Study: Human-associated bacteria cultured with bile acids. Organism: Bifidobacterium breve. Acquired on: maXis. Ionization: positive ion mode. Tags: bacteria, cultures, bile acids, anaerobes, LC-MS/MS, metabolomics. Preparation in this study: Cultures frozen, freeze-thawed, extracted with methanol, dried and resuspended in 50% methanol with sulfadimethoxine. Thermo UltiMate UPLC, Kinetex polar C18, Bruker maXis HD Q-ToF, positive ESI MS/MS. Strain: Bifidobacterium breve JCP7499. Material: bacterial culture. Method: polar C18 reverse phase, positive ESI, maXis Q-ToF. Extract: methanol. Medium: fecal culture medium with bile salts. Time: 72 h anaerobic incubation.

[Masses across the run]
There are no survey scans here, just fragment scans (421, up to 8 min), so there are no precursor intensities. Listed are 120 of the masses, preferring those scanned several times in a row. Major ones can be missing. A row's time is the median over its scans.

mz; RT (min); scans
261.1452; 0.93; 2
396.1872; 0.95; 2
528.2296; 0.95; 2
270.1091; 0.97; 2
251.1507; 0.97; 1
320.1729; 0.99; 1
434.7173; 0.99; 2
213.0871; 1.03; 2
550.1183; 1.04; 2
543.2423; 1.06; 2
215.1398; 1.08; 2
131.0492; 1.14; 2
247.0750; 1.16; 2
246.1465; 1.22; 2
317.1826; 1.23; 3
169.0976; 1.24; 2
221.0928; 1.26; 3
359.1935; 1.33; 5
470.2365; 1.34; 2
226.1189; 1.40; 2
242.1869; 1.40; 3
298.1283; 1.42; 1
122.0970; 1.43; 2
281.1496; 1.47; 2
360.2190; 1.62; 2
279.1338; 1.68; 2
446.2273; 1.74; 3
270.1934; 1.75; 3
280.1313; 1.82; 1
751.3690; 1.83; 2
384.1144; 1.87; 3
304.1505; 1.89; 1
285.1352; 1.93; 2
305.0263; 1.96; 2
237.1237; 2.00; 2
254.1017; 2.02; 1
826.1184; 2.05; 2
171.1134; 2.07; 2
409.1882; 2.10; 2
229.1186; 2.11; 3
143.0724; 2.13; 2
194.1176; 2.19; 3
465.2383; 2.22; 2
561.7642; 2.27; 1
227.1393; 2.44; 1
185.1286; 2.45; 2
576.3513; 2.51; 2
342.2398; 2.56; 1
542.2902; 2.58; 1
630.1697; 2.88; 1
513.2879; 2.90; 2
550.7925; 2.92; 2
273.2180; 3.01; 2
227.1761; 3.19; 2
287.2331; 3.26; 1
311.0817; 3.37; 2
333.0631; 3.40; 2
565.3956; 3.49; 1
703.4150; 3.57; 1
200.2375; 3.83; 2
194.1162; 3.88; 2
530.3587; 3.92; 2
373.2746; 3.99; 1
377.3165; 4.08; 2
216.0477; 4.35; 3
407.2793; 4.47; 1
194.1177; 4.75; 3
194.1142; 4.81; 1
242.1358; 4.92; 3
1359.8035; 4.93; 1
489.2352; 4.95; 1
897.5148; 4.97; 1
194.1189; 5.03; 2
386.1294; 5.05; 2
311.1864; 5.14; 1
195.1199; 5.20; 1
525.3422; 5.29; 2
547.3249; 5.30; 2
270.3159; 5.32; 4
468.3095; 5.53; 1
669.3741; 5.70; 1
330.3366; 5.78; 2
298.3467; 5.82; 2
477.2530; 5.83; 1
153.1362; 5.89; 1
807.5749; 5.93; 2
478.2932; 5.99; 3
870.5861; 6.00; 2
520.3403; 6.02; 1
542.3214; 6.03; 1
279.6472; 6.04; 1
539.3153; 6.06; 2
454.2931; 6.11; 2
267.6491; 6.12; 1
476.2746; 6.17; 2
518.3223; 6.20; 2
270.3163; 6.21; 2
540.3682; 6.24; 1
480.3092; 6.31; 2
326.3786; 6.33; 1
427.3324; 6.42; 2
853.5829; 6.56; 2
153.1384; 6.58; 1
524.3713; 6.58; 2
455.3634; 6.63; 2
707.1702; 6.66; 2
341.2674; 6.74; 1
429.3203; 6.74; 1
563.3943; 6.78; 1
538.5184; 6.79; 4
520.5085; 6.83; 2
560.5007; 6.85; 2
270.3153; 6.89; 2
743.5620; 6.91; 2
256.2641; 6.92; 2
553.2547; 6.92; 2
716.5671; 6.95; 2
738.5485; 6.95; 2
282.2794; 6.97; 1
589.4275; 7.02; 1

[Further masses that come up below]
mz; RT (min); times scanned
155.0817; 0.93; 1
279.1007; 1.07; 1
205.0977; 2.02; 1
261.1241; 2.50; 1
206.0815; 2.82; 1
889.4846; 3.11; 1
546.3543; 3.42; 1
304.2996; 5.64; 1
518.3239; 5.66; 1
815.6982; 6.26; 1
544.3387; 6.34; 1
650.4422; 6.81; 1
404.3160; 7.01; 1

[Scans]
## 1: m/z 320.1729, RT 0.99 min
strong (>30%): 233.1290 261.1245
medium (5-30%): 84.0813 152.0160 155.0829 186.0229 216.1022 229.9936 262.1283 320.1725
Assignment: [M+H]+ of C15H21N5O3; a weak lead is N=C(N)NCCCC1NC(=O)C(Cc2ccc(O)cc2)NC1=O or something close to it. Estimated probability 0.59.
Peak formulas, by exact mass:
  84.0813 C5H10N+
  216.1022 C13H14NO2+
  233.1290 C13H17N2O2+ (loss of C2H5N3O)
  261.1245 C14H17N2O3+ (loss of CH5N3)
  320.1725 C15H22N5O3+ (precursor)

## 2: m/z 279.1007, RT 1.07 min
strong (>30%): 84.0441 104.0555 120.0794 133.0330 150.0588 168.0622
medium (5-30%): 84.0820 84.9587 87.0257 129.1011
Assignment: [M+H]+ of C10H18N2O5S; best candidate, uncertain: gamma-Glutamylmethionine, CSCCC(NC(=O)CCC(N)C(=O)O)C(=O)O.

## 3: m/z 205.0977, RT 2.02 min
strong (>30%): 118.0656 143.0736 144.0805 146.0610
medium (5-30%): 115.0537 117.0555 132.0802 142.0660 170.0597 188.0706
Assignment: [M+H]+, C11H12N2O2, c1cccc2c(CC(N)C(=O)O)c[nH]c12, Tryptophan [level 2].
Peak formulas, by exact mass:
  115.0537 C9H7+ (loss of C2H6N2O2)
  118.0656 C8H8N+ from *c1c[nH]c2ccccc12
  132.0802 C9H10N+ from *Cc1c[nH]c2ccccc12
  142.0660 C10H8N+ (loss of CH5NO2)
  143.0736 C10H9N+•
  144.0805 C10H10N+ (loss of CH3NO2)
  170.0597 C11H8NO+ (loss of H2O + NH3)
  188.0706 C11H10NO2+ (loss of NH3)

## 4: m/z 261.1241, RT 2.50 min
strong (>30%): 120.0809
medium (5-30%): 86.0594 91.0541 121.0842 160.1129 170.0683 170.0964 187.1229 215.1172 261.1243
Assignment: [M+H]+ of C14H16N2O3; best candidate, uncertain: cyclo(Phe-4-Hyp), O=C1C(Cc2ccccc2)N=C(O)C2CC(O)CN12. Estimated probability 0.53.
Peak formulas, by exact mass:
  86.0594 C4H8NO+
  91.0541 C7H7+
  120.0809 C8H10N+
  160.1129 C11H14N+
  170.0683 C7H10N2O3+•
  170.0964 C12H12N+ (loss of C2H5NO3)
  187.1229 C12H15N2+ (loss of C2H2O3)
  215.1172 C13H15N2O+ (loss of CH2O2)
  261.1243 C14H17N2O3+ (precursor)
Candidates for C14H16N2O3 [M+H]+, with the chance of each:
  cyclo(Phe-4-Hyp), O=C1C(Cc2ccccc2)N=C(O)C2CC(O)CN12 0.53
  cyclo(-L-Phe-D-6-Hyp), O=C1C(Cc2ccccc2)N=C(O)C2(O)CCCN12 0.12
  3S-hydroxylcyclo(S-Pro-S-Phe), O=C1NC(Cc2ccccc2)C(=O)N2C(O)CCC12 0.07
  O=C1NC(Cc2ccccc2)C(=O)N2CCC(O)C12 0.04
  none of these 0.24

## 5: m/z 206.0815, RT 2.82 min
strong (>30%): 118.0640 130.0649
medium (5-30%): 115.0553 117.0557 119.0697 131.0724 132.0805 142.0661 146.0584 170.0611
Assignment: C11H11NO3, seen as [M+H]+. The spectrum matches Indolelactic acid, O=C(O)C(O)Cc1c[nH]c2ccccc12 (MSI level 2).
Peak formulas, by exact mass:
  118.0640 C8H8N+ from *c1c[nH]c2ccccc12
  130.0649 C9H8N+ indolylmethyl (quinolinium)
  131.0724 C9H9N+•
  132.0805 C9H10N+ from *Cc1c[nH]c2ccccc12

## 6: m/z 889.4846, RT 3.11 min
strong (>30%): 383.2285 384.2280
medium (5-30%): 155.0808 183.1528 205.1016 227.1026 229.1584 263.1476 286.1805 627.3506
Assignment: [M+H]+ of C46H64N8O10; a weak lead is CCC(C)C(NC(=O)C1CCCN1C(=O)CNC(=O)C1CCCN1C(=O)C(Cc1ccccc1)NC(=O)C1CCCN1C(=O)C(Cc1ccc(O)cc1)NC(=O)C(N)C(C)C)C(=O)O or something close to it. Estimated probability 0.50. Likely class: Carboxylic acids and derivatives. A better scan would help confirm this.
Peak formulas, by exact mass:
  155.0808 C7H11N2O2+
  205.1016 C16H13+
  229.1584 C16H21O+
  263.1476 C12H23O6+
  286.1805 C18H24NO2+
  384.2280 C22H30N3O3+
Candidates for C46H64N8O10 [M+H]+, with the chance of each:
  CCC(C)C(NC(=O)C1CCCN1C(=O)CNC(=O)C1CCCN1C(=O)C(Cc1ccccc1)NC(=O)C1CCCN1C(=O)C(Cc1ccc(O)cc1)NC(=O)C(N)C(C)C)C(=O)O 0.34
  none of these 0.66

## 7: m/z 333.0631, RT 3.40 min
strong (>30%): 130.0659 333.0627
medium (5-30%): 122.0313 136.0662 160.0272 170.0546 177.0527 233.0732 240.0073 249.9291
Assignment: [M+Na]+ of C12H14N4O4S; probably Sulfadimethoxine, COc1cc(NS(=O)(=O)c2ccc(N)cc2)nc(OC)n1 or a near isomer. This ion alone may not settle the call. Estimated probability 0.82.
Peak formulas, by exact mass:
  130.0659 C9H8N+
  177.0527 C8H10NaO3+
  333.0627 C12H14N4NaO4S+ (precursor)

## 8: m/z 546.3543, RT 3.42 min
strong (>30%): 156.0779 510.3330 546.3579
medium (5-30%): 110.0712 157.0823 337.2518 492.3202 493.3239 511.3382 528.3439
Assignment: [M+H]+ of C30H47N3O6. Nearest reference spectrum His-CA, CC(CCC(=O)NC(Cc1c[nH]cn1)C(=O)O)C1CCC2C3C(O)CC4CC(O)CCC4(C)C3CC(O)C12C; the fit is partial, so an isomer is as likely. Ambiguous: His-bMCA (CC(CCC(=O)NC(Cc1c[nH]cn1)C(=O)O)C1CCC2C3C(O)C(O)C4CC(O)CCC4(C)C3CCC12C) fits too.
Peak formulas, by exact mass:
  110.0712 C5H8N3+
  337.2518 C24H33O+
  492.3202 C30H42N3O3+ (loss of 3 H2O)
  510.3330 C30H44N3O4+ (loss of 2 H2O)
  528.3439 C30H46N3O5+ (loss of H2O)
  546.3579 C30H48N3O6+ (precursor)

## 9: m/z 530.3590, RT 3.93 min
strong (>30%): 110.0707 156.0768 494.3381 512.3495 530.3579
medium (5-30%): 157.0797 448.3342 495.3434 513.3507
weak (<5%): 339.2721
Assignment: [M+H]+ of C30H47N3O5; probably His-DCA, CC(CCC(=O)NC(Cc1cnc[nH]1)C(=O)O)C1CCC2C3CCC4CC(O)CCC4(C)C3CC(O)C12C or a near isomer. Estimated probability 0.74.
Peak formulas, by exact mass:
  110.0707 C5H8N3+
  156.0768 C6H10N3O2+
  448.3342 C29H42N3O+
  494.3381 C30H44N3O3+ (loss of 2 H2O)
  512.3495 C30H46N3O4+ (loss of H2O)
  530.3579 C30H48N3O5+ (precursor)

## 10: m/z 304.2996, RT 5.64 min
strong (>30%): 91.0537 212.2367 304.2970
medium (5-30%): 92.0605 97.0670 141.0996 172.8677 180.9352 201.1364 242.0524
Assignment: [M]+ of C21H38N; a weak lead is Benzododecinium, CCCCCCCCCCCC[N+](C)(C)Cc1ccccc1 or something close to it. Estimated probability 0.58.
Peak formulas, by exact mass:
  91.0537 C7H7+
  212.2367 C14H30N+ (loss of C7H8)
  304.2970 C21H38N+ (precursor)

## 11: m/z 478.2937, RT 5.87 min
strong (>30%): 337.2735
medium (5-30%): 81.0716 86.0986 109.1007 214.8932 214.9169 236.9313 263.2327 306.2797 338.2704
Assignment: LPE 18:2, C23H44NO7P, [M+H]+; lysophosphatidylethanolamine by its class-specific fragments.
Peak formulas, by exact mass:
  109.1007 C8H13+
  306.2797 C20H36NO+
  337.2735 C21H37O3+
  338.2704 C20H36NO3+

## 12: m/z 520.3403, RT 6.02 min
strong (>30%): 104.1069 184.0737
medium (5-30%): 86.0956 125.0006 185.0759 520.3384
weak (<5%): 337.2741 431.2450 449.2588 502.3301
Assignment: lysophosphatidylcholine; LPC 18:2; C26H50NO7P; [M+H]+. Double-bond position and branching are not determined.
Peak formulas, by exact mass:
  86.0956 C5H12N+
  104.1069 C5H14NO+
  125.0006 C2H6O4P+
  184.0737 C5H15NO4P+
  520.3384 C26H51NO7P+ (precursor)

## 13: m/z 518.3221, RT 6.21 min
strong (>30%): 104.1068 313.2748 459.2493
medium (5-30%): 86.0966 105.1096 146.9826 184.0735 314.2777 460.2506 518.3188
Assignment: Tentative: LPC 16:0 (C24H50NO7P, [M+Na]+).
Peak formulas, by exact mass:
  86.0966 C5H12N+
  104.1068 C5H14NO+
  146.9826 C2H5NaO4P+
  313.2748 C19H37O3+
  459.2493 C21H41NaO7P+ (loss of C3H9N)
  518.3188 C24H50NNaO7P+ (precursor)

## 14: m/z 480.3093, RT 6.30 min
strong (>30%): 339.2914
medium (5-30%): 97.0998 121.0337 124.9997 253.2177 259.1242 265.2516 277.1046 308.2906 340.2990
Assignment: [M+H]+ of LPE 18:1, C23H46NO7P (rule-based lipid annotation).
Peak formulas, by exact mass:
  265.2516 C18H33O+

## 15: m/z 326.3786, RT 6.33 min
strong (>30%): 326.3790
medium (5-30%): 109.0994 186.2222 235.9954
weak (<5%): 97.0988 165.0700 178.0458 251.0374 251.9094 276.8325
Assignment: [M]+ of C22H48N; a weak lead is Didecyl-dimethylammonium, CCCCCCCCCC[N+](C)(C)CCCCCCCCCC or something close to it.

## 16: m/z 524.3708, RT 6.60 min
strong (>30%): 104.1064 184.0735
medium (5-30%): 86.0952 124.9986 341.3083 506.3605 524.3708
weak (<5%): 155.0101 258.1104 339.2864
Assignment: [M+H]+ of LPC 18:0, C26H54NO7P (rule-based lipid annotation). Branching and the place of the chain on the backbone are not determined.
Peak formulas, by exact mass:
  104.1064 C5H14NO+
  184.0735 C5H15NO4P+
  506.3605 C26H53NO6P+ (loss of H2O)
  524.3708 C26H55NO7P+ (precursor)

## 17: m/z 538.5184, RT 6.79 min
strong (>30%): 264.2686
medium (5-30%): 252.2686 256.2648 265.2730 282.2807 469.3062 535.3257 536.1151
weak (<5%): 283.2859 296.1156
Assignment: The fragments point to ceramide: Cer 18:1;O2/16:0, C34H67NO3, [M+H]+.
Peak formulas, by exact mass:
  252.2686 C17H34N+
  264.2686 C18H34N+

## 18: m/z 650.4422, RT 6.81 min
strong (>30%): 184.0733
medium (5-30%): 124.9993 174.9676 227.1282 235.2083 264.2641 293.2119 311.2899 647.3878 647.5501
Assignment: A weak lead: PC 25:1;O, C33H64NO9P, [M+H]+. A better scan would help confirm this. Estimated probability 0.69.
Peak formulas, by exact mass:
  124.9993 C2H6O4P+
  184.0733 C5H15NO4P+
  227.1282 C12H19O4+
  293.2119 C18H29O3+

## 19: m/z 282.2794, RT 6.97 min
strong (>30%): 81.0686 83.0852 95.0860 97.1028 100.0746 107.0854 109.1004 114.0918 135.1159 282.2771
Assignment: A weak lead: FA 18:1 amide, C18H35NO, [M+H]+. Estimated probability 0.61.
Peak formulas, by exact mass:
  83.0852 C6H11+
  95.0860 C7H11+
  100.0746 C5H10NO+
  107.0854 C8H11+
  109.1004 C8H13+
  114.0918 C6H12NO+
  135.1159 C10H15+
  282.2771 C18H36NO+ (precursor)

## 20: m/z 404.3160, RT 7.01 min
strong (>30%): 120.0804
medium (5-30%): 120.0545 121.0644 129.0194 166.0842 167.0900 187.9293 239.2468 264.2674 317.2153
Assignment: [M+H]+ of C25H41NO3; a weak lead is Phe-C16:0, CCCCCCCCCCCCCCCC(=O)NC(Cc1ccccc1)C(=O)O or something close to it. Estimated probability 0.53.
Peak formulas, by exact mass:
  120.0804 C8H10N+
  121.0644 C8H9O+
  264.2674 C18H34N+

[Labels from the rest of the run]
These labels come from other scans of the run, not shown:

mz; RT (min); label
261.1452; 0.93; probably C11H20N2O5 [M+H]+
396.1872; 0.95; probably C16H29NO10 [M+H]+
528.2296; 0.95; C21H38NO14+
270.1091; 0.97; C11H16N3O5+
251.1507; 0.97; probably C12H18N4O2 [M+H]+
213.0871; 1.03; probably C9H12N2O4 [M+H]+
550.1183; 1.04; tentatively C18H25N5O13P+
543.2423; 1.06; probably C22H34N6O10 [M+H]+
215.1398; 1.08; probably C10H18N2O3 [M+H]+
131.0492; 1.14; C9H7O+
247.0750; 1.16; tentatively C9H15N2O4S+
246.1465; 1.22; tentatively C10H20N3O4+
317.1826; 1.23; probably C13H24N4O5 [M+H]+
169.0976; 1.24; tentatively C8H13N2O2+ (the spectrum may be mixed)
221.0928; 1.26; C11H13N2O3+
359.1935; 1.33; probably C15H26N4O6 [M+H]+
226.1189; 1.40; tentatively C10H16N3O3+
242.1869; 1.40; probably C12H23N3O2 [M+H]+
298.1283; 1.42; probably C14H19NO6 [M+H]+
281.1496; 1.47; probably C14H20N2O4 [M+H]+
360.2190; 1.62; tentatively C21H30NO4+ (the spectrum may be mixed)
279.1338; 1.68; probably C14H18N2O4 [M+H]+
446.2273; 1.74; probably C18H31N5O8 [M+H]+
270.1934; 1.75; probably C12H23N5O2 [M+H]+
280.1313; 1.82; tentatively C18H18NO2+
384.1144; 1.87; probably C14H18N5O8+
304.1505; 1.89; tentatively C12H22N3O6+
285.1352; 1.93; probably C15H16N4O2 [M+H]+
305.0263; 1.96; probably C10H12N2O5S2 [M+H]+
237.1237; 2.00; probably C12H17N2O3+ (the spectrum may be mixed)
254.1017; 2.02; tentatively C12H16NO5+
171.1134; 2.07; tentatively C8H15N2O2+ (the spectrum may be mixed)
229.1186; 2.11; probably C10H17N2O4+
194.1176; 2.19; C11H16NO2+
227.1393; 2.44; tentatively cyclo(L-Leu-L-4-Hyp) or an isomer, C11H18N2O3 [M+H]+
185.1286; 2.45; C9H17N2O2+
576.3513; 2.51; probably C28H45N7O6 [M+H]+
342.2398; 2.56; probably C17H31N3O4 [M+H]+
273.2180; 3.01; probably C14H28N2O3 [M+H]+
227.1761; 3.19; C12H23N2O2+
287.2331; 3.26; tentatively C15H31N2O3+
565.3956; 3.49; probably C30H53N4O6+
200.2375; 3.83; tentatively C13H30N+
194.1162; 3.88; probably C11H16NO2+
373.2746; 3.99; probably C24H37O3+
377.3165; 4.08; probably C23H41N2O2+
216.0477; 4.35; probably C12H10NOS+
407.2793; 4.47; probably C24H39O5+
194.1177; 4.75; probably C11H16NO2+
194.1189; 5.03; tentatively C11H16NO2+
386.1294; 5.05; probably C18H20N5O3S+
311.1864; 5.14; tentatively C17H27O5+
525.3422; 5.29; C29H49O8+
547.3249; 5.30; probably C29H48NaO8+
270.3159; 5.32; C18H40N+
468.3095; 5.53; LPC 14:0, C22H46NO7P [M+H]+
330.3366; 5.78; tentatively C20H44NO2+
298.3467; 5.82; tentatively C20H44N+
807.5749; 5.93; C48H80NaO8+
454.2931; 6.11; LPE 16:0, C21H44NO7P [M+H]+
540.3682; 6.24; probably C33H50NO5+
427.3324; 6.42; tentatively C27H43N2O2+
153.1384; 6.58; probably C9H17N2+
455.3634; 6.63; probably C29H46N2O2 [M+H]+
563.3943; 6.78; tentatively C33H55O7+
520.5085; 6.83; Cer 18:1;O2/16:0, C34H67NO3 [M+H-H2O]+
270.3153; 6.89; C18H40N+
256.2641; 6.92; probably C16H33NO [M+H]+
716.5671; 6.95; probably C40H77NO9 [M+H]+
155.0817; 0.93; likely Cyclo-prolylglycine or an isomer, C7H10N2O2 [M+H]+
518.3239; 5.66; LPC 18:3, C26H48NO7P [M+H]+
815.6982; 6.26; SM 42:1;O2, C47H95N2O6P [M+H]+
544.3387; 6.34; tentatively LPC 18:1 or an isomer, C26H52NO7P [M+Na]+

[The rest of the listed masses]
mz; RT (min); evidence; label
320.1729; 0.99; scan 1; tentatively N=C(N)NCCCC1NC(=O)C(Cc2ccc(O)cc2)NC1=O or an isomer, C15H21N5O3 [M+H]+
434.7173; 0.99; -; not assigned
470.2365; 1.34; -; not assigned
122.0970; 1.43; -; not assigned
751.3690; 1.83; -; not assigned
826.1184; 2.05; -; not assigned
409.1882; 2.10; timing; probably [2M+H]+ of the molecule that gives 205.0977 (putatively Tryptophan)
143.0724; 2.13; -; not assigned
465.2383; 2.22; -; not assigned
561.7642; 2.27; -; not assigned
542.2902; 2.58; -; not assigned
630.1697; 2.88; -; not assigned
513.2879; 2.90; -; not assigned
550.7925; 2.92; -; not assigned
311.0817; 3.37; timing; probably [M+H]+ of the molecule that gives 333.0631 (likely Sulfadimethoxine or an isomer), often an added standard
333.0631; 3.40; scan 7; likely Sulfadimethoxine or an isomer, C12H14N4O4S [M+Na]+, often an added standard
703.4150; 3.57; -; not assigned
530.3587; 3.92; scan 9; likely His-DCA or an isomer, C30H47N3O5 [M+H]+
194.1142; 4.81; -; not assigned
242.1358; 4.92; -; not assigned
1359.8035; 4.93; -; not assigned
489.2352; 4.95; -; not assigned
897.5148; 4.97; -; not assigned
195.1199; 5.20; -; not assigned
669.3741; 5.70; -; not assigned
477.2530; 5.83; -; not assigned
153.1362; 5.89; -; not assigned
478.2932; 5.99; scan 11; LPE 18:2, C23H44NO7P [M+H]+
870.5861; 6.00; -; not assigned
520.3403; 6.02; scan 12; LPC 18:2, C26H50NO7P [M+H]+
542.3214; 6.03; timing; probably [M+Na]+ of the molecule that gives 520.3403 (LPC 18:2)
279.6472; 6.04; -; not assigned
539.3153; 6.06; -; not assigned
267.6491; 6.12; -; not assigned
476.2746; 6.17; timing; probably [M+Na]+ of the molecule that gives 454.2931 (LPE 16:0)
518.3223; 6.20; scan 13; tentatively LPC 16:0 or an isomer, C24H50NO7P [M+Na]+
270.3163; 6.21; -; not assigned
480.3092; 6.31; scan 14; LPE 18:1, C23H46NO7P [M+H]+
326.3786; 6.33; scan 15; tentatively Didecyl-dimethylammonium or an isomer, C22H48N [M]+, usually a lab contaminant
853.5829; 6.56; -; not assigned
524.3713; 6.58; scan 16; LPC 18:0, C26H54NO7P [M+H]+
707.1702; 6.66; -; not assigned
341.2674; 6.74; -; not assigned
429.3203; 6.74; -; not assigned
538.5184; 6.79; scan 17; Cer 18:1;O2/16:0, C34H67NO3 [M+H]+
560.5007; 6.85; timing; probably [M+Na]+ of the molecule that gives 538.5184 (Cer 18:1;O2/16:0)
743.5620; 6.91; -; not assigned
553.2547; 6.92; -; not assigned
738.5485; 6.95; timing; probably [M+Na]+ of the molecule that gives 716.5671 (C40H77NO9)
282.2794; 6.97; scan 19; tentatively FA 18:1 amide, C18H35NO [M+H]+, usually a lab contaminant
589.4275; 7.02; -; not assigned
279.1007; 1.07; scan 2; tentatively gamma-Glutamylmethionine, C10H18N2O5S [M+H]+
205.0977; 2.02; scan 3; putatively Tryptophan, C11H12N2O2 [M+H]+
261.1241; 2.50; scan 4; tentatively cyclo(Phe-4-Hyp), C14H16N2O3 [M+H]+
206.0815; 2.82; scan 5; putatively Indolelactic acid, C11H11NO3 [M+H]+
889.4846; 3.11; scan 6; tentatively CCC(C)C(NC(=O)C1CCCN1C(=O)CNC(=O)C1CCCN1C(=O)C(Cc1ccccc1)NC(=O)C1CCCN1C(=O)C(Cc1ccc(O)cc1)NC(=O)C(N)C(C)C)C(=O)O or an isomer, C46H64N8O10 [M+H]+
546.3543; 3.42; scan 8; tentatively His-CA or an isomer, C30H47N3O6 [M+H]+
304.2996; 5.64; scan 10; tentatively Benzododecinium or an isomer, C21H38N [M]+, usually a lab contaminant
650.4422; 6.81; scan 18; tentatively PC 25:1;O, C33H64NO9P [M+H]+
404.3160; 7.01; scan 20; tentatively Phe-C16:0 or an isomer, C25H41NO3 [M+H]+

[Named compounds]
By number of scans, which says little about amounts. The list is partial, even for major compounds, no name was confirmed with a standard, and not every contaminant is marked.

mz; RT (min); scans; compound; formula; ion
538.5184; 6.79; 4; Cer 18:1;O2/16:0; C34H67NO3; [M+H]+
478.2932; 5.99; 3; LPE 18:2; C23H44NO7P; [M+H]+
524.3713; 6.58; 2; LPC 18:0; C26H54NO7P; [M+H]+
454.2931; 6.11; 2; LPE 16:0; C21H44NO7P; [M+H]+
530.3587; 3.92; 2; likely His-DCA or an isomer; C30H47N3O5; [M+H]+
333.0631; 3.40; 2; likely Sulfadimethoxine or an isomer, often an added standard; C12H14N4O4S; [M+Na]+
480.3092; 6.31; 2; LPE 18:1; C23H46NO7P; [M+H]+
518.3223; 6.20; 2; tentatively LPC 16:0 or an isomer; C24H50NO7P; [M+Na]+
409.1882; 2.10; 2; putatively Tryptophan; C11H12N2O2; probably [2M+H]+
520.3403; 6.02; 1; LPC 18:2; C26H50NO7P; [M+H]+
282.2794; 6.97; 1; tentatively FA 18:1 amide, usually a lab contaminant; C18H35NO; [M+H]+
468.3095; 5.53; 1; LPC 14:0; C22H46NO7P; [M+H]+
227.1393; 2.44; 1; tentatively cyclo(L-Leu-L-4-Hyp) or an isomer; C11H18N2O3; [M+H]+
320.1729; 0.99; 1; tentatively N=C(N)NCCCC1NC(=O)C(Cc2ccc(O)cc2)NC1=O or an isomer; C15H21N5O3; [M+H]+
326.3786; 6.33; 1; tentatively Didecyl-dimethylammonium or an isomer, usually a lab contaminant; C22H48N; [M]+
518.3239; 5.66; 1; LPC 18:3; C26H48NO7P; [M+H]+
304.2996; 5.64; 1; tentatively Benzododecinium or an isomer, usually a lab contaminant; C21H38N; [M]+
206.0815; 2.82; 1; putatively Indolelactic acid; C11H11NO3; [M+H]+
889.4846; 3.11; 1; tentatively CCC(C)C(NC(=O)C1CCCN1C(=O)CNC(=O)C1CCCN1C(=O)C(Cc1ccccc1)NC(=O)C1CCCN1C(=O)C(Cc1ccc(O)cc1)NC(=O)C(N)C(C)C)C(=O)O or an isomer; C46H64N8O10; [M+H]+
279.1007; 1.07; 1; tentatively gamma-Glutamylmethionine; C10H18N2O5S; [M+H]+
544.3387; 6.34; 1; tentatively LPC 18:1 or an isomer; C26H52NO7P; [M+Na]+
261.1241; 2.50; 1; tentatively cyclo(Phe-4-Hyp); C14H16N2O3; [M+H]+
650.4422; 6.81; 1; tentatively PC 25:1;O; C33H64NO9P; [M+H]+
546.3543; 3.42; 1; tentatively His-CA or an isomer; C30H47N3O6; [M+H]+
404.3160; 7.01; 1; tentatively Phe-C16:0 or an isomer; C25H41NO3; [M+H]+
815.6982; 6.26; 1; SM 42:1;O2; C47H95N2O6P; [M+H]+
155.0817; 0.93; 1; likely Cyclo-prolylglycine or an isomer; C7H10N2O2; [M+H]+